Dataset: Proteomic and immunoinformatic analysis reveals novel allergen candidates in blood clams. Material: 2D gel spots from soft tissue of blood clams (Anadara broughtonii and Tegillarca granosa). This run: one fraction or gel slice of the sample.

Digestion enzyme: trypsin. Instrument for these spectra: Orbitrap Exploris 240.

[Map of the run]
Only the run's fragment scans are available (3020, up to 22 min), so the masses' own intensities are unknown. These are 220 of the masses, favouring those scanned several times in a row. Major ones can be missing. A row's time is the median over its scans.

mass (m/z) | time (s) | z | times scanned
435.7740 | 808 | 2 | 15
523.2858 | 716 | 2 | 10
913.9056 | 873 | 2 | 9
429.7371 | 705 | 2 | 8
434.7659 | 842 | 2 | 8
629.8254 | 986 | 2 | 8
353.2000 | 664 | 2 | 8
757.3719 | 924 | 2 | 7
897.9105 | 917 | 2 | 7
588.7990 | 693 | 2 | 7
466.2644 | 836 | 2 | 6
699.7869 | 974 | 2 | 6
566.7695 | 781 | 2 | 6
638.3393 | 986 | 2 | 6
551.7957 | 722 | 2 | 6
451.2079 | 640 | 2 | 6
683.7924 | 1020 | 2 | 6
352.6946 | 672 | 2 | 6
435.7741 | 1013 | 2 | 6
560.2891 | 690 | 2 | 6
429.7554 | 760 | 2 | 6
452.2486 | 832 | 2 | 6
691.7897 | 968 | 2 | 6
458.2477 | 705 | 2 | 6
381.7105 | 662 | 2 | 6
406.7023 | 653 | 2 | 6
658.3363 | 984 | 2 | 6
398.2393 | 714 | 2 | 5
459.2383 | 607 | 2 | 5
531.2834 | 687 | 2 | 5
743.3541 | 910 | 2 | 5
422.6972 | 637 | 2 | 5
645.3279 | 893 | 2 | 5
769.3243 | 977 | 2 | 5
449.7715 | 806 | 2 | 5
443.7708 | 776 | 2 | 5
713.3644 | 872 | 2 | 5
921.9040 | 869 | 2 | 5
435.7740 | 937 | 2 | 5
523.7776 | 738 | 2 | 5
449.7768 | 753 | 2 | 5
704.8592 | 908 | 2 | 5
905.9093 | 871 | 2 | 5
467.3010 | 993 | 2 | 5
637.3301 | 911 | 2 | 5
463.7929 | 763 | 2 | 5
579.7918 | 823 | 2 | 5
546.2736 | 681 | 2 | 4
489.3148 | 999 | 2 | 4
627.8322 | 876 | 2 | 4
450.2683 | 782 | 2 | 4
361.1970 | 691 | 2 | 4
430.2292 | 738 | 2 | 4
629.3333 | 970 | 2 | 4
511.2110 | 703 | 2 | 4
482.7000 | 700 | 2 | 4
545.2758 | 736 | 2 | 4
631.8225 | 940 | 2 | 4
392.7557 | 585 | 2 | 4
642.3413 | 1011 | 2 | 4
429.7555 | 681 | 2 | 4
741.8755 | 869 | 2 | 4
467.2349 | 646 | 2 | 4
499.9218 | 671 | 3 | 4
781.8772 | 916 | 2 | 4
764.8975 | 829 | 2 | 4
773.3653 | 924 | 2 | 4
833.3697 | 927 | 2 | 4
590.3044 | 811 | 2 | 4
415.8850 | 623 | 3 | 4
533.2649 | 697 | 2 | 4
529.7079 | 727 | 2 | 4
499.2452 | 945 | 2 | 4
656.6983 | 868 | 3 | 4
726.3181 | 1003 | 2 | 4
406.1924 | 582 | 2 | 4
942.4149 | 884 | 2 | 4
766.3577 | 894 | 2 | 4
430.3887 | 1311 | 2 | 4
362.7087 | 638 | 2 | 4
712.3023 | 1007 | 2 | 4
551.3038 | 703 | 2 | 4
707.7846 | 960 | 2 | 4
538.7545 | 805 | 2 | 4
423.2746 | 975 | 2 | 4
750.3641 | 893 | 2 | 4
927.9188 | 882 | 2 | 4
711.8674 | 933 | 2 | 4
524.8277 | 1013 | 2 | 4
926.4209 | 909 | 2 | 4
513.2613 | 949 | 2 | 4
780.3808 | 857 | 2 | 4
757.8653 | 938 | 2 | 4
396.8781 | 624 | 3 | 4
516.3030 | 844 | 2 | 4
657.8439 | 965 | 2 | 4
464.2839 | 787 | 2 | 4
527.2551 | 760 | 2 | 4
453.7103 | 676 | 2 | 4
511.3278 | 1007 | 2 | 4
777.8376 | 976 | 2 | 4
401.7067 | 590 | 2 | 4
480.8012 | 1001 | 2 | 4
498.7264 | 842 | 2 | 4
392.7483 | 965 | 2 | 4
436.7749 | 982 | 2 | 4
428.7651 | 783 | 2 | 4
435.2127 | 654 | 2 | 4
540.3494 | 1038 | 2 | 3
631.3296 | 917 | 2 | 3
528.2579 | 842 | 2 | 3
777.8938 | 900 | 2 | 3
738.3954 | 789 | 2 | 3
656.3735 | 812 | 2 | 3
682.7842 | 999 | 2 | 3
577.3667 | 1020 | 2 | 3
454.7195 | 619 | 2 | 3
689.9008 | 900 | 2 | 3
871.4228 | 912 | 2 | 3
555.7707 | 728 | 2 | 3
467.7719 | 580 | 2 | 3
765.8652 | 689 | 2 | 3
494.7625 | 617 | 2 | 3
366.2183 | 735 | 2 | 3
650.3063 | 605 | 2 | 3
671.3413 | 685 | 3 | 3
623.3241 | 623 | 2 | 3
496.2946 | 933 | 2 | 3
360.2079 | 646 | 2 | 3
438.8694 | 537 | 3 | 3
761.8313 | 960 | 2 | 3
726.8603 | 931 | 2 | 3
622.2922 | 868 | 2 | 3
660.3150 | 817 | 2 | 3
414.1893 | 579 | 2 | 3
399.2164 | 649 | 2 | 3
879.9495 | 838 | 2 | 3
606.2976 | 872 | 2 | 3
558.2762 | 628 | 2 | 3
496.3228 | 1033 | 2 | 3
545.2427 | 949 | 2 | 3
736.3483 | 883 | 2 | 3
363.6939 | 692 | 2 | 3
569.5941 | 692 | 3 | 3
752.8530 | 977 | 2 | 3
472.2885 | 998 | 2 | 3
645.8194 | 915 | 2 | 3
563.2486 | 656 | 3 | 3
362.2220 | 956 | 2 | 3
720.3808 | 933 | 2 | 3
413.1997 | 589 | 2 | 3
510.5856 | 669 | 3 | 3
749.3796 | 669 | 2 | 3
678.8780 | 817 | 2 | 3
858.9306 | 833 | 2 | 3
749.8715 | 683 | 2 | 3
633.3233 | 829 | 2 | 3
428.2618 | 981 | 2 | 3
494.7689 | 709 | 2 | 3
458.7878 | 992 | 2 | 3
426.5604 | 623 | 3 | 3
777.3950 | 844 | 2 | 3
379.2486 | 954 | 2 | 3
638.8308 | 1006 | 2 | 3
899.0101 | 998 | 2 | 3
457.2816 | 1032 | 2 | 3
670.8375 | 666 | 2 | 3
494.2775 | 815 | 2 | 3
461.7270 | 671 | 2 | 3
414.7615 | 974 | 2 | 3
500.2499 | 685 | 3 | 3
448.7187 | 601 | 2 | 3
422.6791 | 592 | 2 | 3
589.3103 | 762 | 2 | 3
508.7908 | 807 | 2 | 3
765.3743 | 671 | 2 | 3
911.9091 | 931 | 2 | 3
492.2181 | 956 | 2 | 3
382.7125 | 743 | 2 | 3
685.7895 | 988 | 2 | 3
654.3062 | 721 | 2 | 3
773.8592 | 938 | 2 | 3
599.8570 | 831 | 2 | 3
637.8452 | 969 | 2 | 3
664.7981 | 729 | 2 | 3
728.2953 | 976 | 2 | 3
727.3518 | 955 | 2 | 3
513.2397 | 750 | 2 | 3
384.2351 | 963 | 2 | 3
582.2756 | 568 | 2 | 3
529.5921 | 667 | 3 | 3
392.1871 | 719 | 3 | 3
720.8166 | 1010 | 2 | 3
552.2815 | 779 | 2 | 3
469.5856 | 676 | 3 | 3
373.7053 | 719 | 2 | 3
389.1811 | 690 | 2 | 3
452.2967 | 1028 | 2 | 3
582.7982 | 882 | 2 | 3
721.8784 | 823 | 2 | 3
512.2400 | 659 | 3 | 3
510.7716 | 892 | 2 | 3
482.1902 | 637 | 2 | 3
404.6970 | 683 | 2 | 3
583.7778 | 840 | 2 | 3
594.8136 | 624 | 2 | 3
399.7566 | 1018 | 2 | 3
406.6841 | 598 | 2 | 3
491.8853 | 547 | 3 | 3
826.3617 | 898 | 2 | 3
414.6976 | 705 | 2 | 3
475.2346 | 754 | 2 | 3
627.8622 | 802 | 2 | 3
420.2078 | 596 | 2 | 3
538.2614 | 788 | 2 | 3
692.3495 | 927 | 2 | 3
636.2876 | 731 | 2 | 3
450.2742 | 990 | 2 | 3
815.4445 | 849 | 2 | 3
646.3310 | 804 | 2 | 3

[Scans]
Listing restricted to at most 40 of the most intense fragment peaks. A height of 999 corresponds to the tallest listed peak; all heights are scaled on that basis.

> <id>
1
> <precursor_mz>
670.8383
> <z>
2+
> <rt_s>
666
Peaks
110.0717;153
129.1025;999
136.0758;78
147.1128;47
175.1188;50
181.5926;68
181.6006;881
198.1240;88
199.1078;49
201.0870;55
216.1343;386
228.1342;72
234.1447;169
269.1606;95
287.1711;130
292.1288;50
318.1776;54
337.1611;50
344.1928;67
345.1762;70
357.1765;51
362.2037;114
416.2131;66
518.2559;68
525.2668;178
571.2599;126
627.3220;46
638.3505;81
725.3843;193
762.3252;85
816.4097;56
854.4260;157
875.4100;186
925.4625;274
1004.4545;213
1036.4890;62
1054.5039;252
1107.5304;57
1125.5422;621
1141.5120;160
Best candidate: SKAEAESLYQSK
Reliability: 99%
Ion assignments: 129.1025 (y1-H2O) | 136.0758 (immonium Y) | 147.1128 (y1) | 198.1240 (b2-H2O) | 199.1078 (b2-NH3) | 201.0870 (internal-AE) | 216.1343 (b2) | 234.1447 (y2) | 269.1606 (b3-H2O) | 287.1711 (b3) | 292.1288 (internal-YQ) | 344.1928 (y3-H2O) | 345.1762 (y3-NH3) | 362.2037 (y3) | 416.2131 (b4) | 525.2668 (y4) | 627.3220 (y11^2) | 638.3505 (y5) | 725.3843 (y6) | 816.4097 (b8) | 854.4260 (y7) | 925.4625 (y8) | 1036.4890 (y9-H2O) | 1054.5039 (y9) | 1107.5304 (b10) | 1125.5422 (y10)

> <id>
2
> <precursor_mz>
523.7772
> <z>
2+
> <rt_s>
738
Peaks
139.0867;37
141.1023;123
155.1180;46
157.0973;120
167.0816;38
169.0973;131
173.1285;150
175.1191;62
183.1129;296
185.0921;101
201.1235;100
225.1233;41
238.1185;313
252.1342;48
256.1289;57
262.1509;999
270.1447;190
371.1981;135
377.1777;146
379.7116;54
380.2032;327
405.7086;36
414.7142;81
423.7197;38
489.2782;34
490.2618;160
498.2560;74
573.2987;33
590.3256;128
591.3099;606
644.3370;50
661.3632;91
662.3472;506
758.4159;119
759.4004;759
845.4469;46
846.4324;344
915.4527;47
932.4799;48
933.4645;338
Best candidate: LSSPATLN[Deamidated]SR
Reliability: 99%
Ion assignments: 141.1023 (internal-PA-CO) | 157.0973 (internal-SP-CO) | 167.0816 (internal-SP-H2O) | 169.0973 (internal-PA) | 173.1285 (a2) | 175.1191 (y1) | 183.1129 (b2-H2O) | 185.0921 (internal-SP) | 201.1235 (b2) | 238.1185 (internal-SPA-H2O) | 256.1289 (internal-SPA) | 262.1509 (y2) | 270.1447 (b3-H2O) | 371.1981 (y7-H2O^2) | 377.1777 (y3) | 380.2032 (y7^2) | 414.7142 (y8-H2O^2) | 423.7197 (y8^2) | 490.2618 (y4) | 498.2560 (internal-PATLN[Deamidated]) | 573.2987 (y5-H2O) | 591.3099 (y5) | 644.3370 (y6-H2O) | 662.3472 (y6) | 759.4004 (y7) | 846.4324 (y8) | 915.4527 (y9-H2O) | 933.4645 (y9)

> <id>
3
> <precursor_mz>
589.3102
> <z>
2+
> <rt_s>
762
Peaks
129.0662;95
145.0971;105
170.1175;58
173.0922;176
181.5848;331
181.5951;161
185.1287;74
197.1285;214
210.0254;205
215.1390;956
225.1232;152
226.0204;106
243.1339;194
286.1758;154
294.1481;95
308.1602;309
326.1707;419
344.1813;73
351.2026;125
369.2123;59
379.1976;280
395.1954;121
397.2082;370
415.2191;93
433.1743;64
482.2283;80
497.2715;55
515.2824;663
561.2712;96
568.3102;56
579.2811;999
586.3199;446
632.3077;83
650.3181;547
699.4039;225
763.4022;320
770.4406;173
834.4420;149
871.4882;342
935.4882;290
Best candidate: EITALAPSTM[Oxidation]K
Reliability: 99%
Ion assignments: 145.0971 (internal-TA-CO) | 173.0922 (internal-TA) | 185.1287 (internal-AL) | 215.1390 (a2) | 225.1232 (b2-H2O) | 243.1339 (b2) | 286.1758 (internal-ITA) | 294.1481 (y2) | 326.1707 (b3-H2O) | 344.1813 (b3) | 369.2123 (internal-LAPS) | 395.1954 (y3) | 397.2082 (b4-H2O) | 415.2191 (b4) | 433.1743 (internal-PSTM[Oxidation]) | 482.2283 (y4) | 515.2824 (y5-CH4SO) | 561.2712 (y5-H2O) | 579.2811 (y5) | 586.3199 (y6-CH4SO) | 632.3077 (y6-H2O) | 650.3181 (y6) | 699.4039 (y7-CH4SO) | 763.4022 (y7) | 770.4406 (y8-CH4SO) | 834.4420 (y8) | 871.4882 (y9-CH4SO) | 935.4882 (y9)

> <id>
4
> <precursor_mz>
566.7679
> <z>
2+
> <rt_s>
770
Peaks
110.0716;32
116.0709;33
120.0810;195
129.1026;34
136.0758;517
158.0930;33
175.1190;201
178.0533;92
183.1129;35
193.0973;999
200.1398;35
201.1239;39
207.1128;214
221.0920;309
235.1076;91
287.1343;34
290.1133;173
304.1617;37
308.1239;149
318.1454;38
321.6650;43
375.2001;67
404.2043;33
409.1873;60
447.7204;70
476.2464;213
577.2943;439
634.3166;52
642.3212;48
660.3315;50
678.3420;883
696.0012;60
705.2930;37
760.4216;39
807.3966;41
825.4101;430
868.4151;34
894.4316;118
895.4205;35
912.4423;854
Best candidate: GYSFTTTAER
Reliability: 99%
Ion assignments: 120.0810 (immonium F) | 136.0758 (immonium Y) | 158.0930 (y1-NH3) | 175.1190 (y1) | 193.0973 (a2) | 207.1128 (internal-SF-CO) | 221.0920 (b2) | 235.1076 (internal-SF) | 287.1343 (y2-NH3) | 290.1133 (b3-H2O) | 304.1617 (y2) | 308.1239 (b3) | 375.2001 (y3) | 404.2043 (y7-H2O^2) | 447.7204 (y8-H2O^2) | 476.2464 (y4) | 577.2943 (y5) | 660.3315 (y6-H2O) | 678.3420 (y6) | 807.3966 (y7-H2O) | 825.4101 (y7) | 894.4316 (y8-H2O) | 895.4205 (y8-NH3) | 912.4423 (y8)

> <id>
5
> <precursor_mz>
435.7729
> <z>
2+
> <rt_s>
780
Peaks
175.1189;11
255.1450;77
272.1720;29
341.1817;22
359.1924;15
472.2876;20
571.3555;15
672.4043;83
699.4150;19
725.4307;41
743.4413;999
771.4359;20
Best candidate: [Dimethyl]-VATVSLPR
Reliability: 90%
Ion assignments: 175.1189 (y1) | 255.1450 (y2-NH3) | 272.1720 (y2) | 359.1924 (internal-ATVS) | 472.2876 (y4) | 571.3555 (y5) | 672.4043 (y6) | 725.4307 (y7-H2O) | 743.4413 (y7)

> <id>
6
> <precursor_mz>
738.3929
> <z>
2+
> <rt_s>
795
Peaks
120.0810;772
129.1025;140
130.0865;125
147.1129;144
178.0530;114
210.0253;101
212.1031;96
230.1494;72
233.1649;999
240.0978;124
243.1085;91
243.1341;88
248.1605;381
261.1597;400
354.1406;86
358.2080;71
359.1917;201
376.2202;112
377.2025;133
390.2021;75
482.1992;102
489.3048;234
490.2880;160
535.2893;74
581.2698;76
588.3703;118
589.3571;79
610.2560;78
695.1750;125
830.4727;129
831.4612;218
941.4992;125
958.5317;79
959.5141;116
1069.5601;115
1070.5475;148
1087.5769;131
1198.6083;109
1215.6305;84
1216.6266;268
Best candidate: FLEQQNQVLQTK
Reliability: 90%
Ion assignments: 120.0810 (immonium F) | 129.1025 (y1-H2O) | 130.0865 (y1-NH3) | 147.1129 (y1) | 230.1494 (y2-H2O) | 233.1649 (a2) | 243.1085 (internal-QN) | 243.1341 (internal-LE) | 248.1605 (y2) | 261.1597 (b2) | 358.2080 (y3-H2O) | 359.1917 (y3-NH3) | 376.2202 (y3) | 390.2021 (b3) | 489.3048 (y4) | 535.2893 (y9-NH3^2) | 588.3703 (y5) | 830.4727 (y7) | 941.4992 (y8-NH3) | 958.5317 (y8) | 1069.5601 (y9-NH3) | 1198.6083 (y10-NH3) | 1215.6305 (y10)

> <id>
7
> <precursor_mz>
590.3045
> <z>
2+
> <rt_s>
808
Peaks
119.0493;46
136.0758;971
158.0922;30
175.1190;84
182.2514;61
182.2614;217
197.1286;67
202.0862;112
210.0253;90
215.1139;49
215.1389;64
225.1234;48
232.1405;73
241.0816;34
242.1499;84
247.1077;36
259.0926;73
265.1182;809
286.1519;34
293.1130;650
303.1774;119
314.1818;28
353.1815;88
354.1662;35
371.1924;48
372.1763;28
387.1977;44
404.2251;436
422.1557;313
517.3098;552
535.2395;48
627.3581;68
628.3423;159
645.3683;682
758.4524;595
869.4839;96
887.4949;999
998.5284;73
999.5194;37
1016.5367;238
Best candidate: YEELQITAGR
Reliability: 99%
Ion assignments: 136.0758 (immonium Y) | 158.0922 (y1-NH3) | 175.1190 (y1) | 197.1286 (internal-IT-H2O) | 215.1139 (y2-NH3) | 215.1389 (internal-IT) | 232.1405 (y2) | 241.0816 (internal-EE-H2O) | 242.1499 (internal-LQ) | 259.0926 (internal-EE) | 265.1182 (a2) | 286.1519 (y3-NH3) | 293.1130 (b2) | 303.1774 (y3) | 314.1818 (y6-H2O^2) | 353.1815 (internal-ELQ-H2O) | 354.1662 (internal-EEL-H2O) | 371.1924 (internal-ELQ) | 372.1763 (internal-EEL) | 387.1977 (y4-NH3) | 404.2251 (y4) | 422.1557 (b3) | 517.3098 (y5) | 535.2395 (b4) | 627.3581 (y6-H2O) | 628.3423 (y6-NH3) | 645.3683 (y6) | 758.4524 (y7) | 869.4839 (y8-H2O) | 887.4949 (y8) | 998.5284 (y9-H2O) | 999.5194 (y9-NH3) | 1016.5367 (y9)

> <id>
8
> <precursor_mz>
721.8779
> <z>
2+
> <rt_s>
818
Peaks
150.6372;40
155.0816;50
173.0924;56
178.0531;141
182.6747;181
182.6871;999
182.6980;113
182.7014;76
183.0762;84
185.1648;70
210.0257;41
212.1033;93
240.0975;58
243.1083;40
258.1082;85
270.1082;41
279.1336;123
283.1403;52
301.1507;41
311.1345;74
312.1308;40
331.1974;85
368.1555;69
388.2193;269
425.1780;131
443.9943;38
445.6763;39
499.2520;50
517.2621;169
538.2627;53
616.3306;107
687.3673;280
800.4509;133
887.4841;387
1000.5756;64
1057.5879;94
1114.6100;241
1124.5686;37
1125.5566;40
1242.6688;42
Best candidate: EAGAGGLSIAVEGPSK
Reliability: 99%
Ion assignments: 155.0816 (internal-GP) | 173.0924 (a2) | 183.0762 (b2-H2O) | 240.0975 (b3-H2O) | 243.1083 (internal-GAGG) | 258.1082 (b3) | 311.1345 (b4-H2O) | 331.1974 (y3) | 368.1555 (b5-H2O) | 388.2193 (y4) | 425.1780 (b6-H2O) | 499.2520 (y5-H2O) | 517.2621 (y5) | 538.2627 (b7-H2O) | 616.3306 (y6) | 687.3673 (y7) | 800.4509 (y8) | 887.4841 (y9) | 1000.5756 (y10) | 1057.5879 (y11) | 1114.6100 (y12) | 1242.6688 (y14)

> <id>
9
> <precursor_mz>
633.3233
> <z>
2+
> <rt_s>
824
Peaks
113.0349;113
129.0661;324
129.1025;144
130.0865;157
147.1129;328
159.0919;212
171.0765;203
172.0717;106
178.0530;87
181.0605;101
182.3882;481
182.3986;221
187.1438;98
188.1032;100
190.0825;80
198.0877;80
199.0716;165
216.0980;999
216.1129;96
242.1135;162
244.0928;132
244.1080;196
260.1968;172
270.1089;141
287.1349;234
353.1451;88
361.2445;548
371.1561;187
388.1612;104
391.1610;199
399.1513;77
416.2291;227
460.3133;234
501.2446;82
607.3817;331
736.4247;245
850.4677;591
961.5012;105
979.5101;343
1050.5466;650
Best candidate: TNAENEFVTIK
Reliability: 99%
Ion assignments: 129.1025 (y1-H2O) | 130.0865 (y1-NH3) | 147.1129 (y1) | 188.1032 (a2) | 198.0877 (b2-H2O) | 199.0716 (b2-NH3) | 216.0980 (b2) | 244.0928 (internal-EN) | 260.1968 (y2) | 270.1089 (b3-NH3) | 287.1349 (b3) | 361.2445 (y3) | 391.1610 (internal-NEF) | 399.1513 (b4-NH3) | 460.3133 (y4) | 607.3817 (y5) | 736.4247 (y6) | 850.4677 (y7) | 961.5012 (y8-H2O) | 979.5101 (y8) | 1050.5466 (y9)

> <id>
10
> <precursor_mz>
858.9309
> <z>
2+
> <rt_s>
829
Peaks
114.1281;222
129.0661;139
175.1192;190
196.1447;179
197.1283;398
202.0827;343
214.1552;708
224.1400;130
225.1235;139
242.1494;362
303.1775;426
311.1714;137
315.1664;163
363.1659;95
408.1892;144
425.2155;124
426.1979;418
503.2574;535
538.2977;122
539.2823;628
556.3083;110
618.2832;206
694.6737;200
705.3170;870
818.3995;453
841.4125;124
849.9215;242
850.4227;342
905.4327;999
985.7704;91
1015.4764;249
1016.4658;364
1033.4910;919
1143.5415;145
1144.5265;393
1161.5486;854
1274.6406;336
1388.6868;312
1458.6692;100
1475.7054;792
Best candidate: QISNLQQSISDAEQR
Reliability: 99%
Ion assignments: 175.1192 (y1) | 202.0827 (internal-SN) | 214.1552 (a2) | 224.1400 (b2-H2O) | 225.1235 (b2-NH3) | 242.1494 (b2) | 303.1775 (y2) | 311.1714 (b3-H2O) | 315.1664 (internal-ISN) | 425.2155 (b4-H2O) | 426.1979 (b4-NH3) | 503.2574 (y4) | 538.2977 (b5-H2O) | 539.2823 (b5-NH3) | 556.3083 (b5) | 618.2832 (y5) | 705.3170 (y6) | 818.3995 (y7) | 849.9215 (precursor-H2O^2) | 850.4227 (precursor-NH3^2) | 905.4327 (y8) | 1015.4764 (y9-H2O) | 1016.4658 (y9-NH3) | 1033.4910 (y9) | 1143.5415 (y10-H2O) | 1144.5265 (y10-NH3) | 1161.5486 (y10) | 1274.6406 (y11) | 1388.6868 (y12) | 1458.6692 (y13-NH3) | 1475.7054 (y13)

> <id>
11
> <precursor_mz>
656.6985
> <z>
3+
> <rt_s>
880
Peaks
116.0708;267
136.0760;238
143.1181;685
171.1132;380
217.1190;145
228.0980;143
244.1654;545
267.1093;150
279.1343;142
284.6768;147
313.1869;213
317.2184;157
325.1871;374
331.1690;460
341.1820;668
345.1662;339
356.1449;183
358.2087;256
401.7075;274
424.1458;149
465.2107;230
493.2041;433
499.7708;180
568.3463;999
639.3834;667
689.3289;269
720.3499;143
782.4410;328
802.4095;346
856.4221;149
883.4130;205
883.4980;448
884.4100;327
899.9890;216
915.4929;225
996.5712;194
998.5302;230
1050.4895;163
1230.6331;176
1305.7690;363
Best candidate: VAPEEHPILLTEAPLNPK
Reliability: 90%
Ion assignments: 143.1181 (a2) | 171.1132 (b2) | 244.1654 (y2) | 284.6768 (y5^2) | 325.1871 (internal-PLN) | 341.1820 (y3-NH3) | 356.1449 (internal-PEE) | 358.2087 (y3) | 493.2041 (internal-PEEH) | 568.3463 (y5) | 639.3834 (y6) | 1305.7690 (y12)

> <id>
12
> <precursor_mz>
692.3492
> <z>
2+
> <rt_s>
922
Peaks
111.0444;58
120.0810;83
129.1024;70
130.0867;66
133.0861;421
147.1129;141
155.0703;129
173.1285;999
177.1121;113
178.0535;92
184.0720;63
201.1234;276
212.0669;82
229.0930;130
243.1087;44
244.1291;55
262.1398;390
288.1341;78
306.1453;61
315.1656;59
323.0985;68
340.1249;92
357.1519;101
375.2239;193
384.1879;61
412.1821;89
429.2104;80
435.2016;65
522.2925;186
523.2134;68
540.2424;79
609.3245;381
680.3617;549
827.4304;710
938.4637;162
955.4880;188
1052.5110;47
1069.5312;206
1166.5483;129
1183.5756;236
Best candidate: SLNNQFASFIDK
Reliability: 99%
Ion assignments: 120.0810 (immonium F) | 129.1024 (y1-H2O) | 130.0867 (y1-NH3) | 147.1129 (y1) | 173.1285 (a2) | 201.1234 (b2) | 229.0930 (internal-NN) | 243.1087 (internal-NQ) | 244.1291 (y2-H2O) | 262.1398 (y2) | 288.1341 (internal-FAS-H2O) | 306.1453 (internal-FAS) | 315.1656 (b3) | 357.1519 (internal-NNQ) | 375.2239 (y3) | 412.1821 (b4-NH3) | 429.2104 (b4) | 522.2925 (y4) | 540.2424 (b5-NH3) | 609.3245 (y5) | 680.3617 (y6) | 827.4304 (y7) | 938.4637 (y8-NH3) | 955.4880 (y8) | 1052.5110 (y9-NH3) | 1069.5312 (y9) | 1166.5483 (y10-NH3) | 1183.5756 (y10)

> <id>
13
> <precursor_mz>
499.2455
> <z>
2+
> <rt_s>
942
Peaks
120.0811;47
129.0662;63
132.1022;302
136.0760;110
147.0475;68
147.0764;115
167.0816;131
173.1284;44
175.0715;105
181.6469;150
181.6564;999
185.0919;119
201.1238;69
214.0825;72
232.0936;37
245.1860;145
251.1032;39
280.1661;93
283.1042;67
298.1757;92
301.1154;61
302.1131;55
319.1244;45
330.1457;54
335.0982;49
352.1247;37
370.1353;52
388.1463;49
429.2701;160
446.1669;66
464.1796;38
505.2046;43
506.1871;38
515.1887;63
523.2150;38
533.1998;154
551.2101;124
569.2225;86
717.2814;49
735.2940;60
Best candidate: SSGSSYPSLL
Reliability: 99%
Ion assignments: 132.1022 (y1) | 136.0760 (immonium Y) | 147.0764 (a2) | 175.0715 (b2) | 214.0825 (b3-H2O) | 232.0936 (b3) | 245.1860 (y2) | 280.1661 (internal-PSL-H2O) | 298.1757 (internal-PSL) | 301.1154 (b4-H2O) | 319.1244 (b4) | 388.1463 (b5-H2O) | 429.2701 (y4) | 551.2101 (b6-H2O) | 569.2225 (b6) | 735.2940 (b8-H2O)

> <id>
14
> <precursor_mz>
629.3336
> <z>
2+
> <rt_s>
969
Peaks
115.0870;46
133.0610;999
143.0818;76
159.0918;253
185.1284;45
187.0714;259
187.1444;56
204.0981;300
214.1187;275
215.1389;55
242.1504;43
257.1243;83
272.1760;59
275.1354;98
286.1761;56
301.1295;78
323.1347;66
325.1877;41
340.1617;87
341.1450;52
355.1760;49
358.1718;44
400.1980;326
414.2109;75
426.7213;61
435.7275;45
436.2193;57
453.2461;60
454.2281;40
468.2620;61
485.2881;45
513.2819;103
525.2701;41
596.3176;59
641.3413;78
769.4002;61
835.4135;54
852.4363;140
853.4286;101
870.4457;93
Best candidate: VNWIQQTIAAN
Reliability: 99%
Ion assignments: 115.0870 (internal-AA-CO) | 133.0610 (y1) | 143.0818 (internal-AA) | 159.0918 (immonium W) | 185.1284 (internal-IA) | 187.0714 (y2-NH3) | 187.1444 (internal-TI-CO) | 204.0981 (y2) | 214.1187 (b2) | 215.1389 (internal-TI) | 242.1504 (internal-IQ) | 257.1243 (y3-H2O) | 275.1354 (y3) | 286.1761 (internal-TIA) | 301.1295 (internal-NW) | 340.1617 (internal-QQT-H2O) | 358.1718 (internal-QQT) | 400.1980 (b3) | 414.2109 (internal-NWI) | 485.2881 (a4) | 513.2819 (b4) | 641.3413 (b5) | 769.4002 (b6) | 852.4363 (b7-H2O) | 853.4286 (b7-NH3) | 870.4457 (b7)

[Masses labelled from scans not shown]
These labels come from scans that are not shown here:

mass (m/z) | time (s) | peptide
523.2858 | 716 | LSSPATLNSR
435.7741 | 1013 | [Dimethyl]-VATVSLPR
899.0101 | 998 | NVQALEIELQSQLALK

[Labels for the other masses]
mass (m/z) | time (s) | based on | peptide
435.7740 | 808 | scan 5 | [Dimethyl]-VATVSLPR
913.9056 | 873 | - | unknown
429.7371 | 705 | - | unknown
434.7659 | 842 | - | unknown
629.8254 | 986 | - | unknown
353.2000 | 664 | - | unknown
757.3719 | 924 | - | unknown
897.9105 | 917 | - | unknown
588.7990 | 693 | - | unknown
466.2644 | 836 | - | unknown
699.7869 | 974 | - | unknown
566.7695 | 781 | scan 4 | GYSFTTTAER
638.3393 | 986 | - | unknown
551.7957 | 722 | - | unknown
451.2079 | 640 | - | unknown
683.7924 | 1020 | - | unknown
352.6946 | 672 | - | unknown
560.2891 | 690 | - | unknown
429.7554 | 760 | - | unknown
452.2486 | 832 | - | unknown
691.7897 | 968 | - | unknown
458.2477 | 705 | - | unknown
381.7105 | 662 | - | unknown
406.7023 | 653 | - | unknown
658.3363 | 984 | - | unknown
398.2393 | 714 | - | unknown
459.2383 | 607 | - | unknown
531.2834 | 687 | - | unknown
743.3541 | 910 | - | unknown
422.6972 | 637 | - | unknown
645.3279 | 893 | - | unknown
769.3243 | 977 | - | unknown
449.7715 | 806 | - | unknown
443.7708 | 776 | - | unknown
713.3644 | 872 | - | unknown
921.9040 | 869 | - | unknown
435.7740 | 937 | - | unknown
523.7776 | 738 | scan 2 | LSSPATLN[Deamidated]SR
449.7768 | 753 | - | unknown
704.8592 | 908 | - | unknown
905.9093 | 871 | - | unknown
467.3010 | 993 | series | likely an ethoxylated polymer, in a series 44.026 Da apart in neutral mass
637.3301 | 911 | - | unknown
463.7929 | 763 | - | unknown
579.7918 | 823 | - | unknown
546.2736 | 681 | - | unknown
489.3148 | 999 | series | likely an ethoxylated polymer, in a series 44.026 Da apart in neutral mass
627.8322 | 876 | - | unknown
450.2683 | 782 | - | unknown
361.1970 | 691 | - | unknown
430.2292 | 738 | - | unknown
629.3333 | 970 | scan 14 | VNWIQQTIAAN
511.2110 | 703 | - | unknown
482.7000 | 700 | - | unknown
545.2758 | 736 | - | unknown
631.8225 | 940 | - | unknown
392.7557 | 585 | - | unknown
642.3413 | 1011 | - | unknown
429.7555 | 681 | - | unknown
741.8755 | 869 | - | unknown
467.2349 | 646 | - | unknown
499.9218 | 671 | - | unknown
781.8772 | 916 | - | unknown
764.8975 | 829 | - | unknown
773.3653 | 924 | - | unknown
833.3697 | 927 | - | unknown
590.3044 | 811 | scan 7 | YEELQITAGR
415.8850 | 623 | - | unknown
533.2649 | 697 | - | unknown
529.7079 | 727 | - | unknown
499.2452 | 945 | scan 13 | SSGSSYPSLL
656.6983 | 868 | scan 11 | VAPEEHPILLTEAPLNPK
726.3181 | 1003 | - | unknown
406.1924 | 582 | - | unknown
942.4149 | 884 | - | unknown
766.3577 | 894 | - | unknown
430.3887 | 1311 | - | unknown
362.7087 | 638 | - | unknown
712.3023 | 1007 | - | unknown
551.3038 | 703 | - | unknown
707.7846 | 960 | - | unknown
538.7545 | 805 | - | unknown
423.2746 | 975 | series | likely an ethoxylated polymer, in a series 44.026 Da apart in neutral mass
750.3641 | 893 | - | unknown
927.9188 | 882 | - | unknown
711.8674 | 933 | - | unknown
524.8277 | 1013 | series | likely an ethoxylated polymer, in a series 44.026 Da apart in neutral mass
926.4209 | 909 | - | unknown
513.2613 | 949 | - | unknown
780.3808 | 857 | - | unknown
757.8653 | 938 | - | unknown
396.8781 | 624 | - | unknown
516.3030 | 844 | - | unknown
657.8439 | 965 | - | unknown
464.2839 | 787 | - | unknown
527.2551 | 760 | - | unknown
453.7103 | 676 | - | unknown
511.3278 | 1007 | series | likely an ethoxylated polymer, in a series 44.026 Da apart in neutral mass
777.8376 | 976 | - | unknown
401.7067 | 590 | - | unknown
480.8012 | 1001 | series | likely an ethoxylated polymer, in a series 44.026 Da apart in neutral mass
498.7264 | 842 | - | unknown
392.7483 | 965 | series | likely an ethoxylated polymer, in a series 44.026 Da apart in neutral mass
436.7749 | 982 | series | likely an ethoxylated polymer, in a series 44.026 Da apart in neutral mass
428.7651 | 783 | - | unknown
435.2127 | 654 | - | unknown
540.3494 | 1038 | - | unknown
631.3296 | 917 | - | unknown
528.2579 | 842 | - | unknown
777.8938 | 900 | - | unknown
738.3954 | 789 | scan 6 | FLEQQNQVLQTK
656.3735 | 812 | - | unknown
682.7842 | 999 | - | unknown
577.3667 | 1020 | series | likely an ethoxylated polymer, in a series 44.026 Da apart in neutral mass
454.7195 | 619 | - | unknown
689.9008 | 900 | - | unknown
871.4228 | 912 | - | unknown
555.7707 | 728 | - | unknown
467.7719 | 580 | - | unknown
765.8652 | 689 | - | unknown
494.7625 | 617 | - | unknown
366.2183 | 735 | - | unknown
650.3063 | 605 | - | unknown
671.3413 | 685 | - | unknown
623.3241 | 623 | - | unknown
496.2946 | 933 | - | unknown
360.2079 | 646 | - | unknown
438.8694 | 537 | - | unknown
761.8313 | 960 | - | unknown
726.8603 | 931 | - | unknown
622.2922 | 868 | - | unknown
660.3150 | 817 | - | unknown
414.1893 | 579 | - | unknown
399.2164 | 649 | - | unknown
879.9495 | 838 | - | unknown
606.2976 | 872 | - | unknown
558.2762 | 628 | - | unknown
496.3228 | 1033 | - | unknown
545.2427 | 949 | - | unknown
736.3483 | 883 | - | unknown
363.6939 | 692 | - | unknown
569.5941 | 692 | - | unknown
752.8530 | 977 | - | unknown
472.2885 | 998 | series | likely an ethoxylated polymer, in a series 44.026 Da apart in neutral mass
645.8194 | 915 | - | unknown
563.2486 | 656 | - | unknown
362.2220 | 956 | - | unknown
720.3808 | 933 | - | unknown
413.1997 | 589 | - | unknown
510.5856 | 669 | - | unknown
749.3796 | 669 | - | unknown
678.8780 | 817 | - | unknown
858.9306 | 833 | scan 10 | QISNLQQSISDAEQR
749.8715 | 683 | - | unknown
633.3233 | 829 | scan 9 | TNAENEFVTIK
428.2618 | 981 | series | likely an ethoxylated polymer, in a series 44.026 Da apart in neutral mass
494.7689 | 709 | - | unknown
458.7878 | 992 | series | likely an ethoxylated polymer, in a series 44.026 Da apart in neutral mass
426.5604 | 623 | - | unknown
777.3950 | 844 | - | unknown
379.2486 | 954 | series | likely an ethoxylated polymer, in a series 44.026 Da apart in neutral mass
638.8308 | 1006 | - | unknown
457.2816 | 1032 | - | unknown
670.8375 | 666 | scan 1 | SKAEAESLYQSK
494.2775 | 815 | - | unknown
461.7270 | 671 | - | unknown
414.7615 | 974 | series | likely an ethoxylated polymer, in a series 44.026 Da apart in neutral mass
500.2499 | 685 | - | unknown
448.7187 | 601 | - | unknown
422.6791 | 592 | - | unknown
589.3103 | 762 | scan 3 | EITALAPSTM[Oxidation]K
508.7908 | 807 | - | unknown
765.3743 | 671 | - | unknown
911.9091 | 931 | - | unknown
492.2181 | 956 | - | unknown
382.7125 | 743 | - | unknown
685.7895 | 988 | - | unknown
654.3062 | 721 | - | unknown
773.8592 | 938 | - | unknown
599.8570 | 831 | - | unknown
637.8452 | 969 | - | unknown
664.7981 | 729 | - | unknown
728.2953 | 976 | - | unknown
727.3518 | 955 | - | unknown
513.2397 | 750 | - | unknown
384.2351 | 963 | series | likely an ethoxylated polymer, in a series 44.026 Da apart in neutral mass
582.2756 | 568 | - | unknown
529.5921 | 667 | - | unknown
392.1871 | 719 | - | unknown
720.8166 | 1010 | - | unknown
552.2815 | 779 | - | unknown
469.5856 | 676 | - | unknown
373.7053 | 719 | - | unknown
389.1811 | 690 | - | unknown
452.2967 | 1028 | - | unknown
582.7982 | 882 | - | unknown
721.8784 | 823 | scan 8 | EAGAGGLSIAVEGPSK
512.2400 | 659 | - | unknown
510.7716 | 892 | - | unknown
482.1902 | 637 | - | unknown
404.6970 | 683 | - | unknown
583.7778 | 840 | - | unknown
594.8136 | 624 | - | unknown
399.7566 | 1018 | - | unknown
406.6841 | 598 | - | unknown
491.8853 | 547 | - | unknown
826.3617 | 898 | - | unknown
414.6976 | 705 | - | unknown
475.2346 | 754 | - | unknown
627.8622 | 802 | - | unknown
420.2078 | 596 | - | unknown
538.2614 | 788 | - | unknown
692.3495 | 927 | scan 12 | SLNNQFASFIDK
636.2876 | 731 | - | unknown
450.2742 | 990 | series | likely an ethoxylated polymer, in a series 44.026 Da apart in neutral mass
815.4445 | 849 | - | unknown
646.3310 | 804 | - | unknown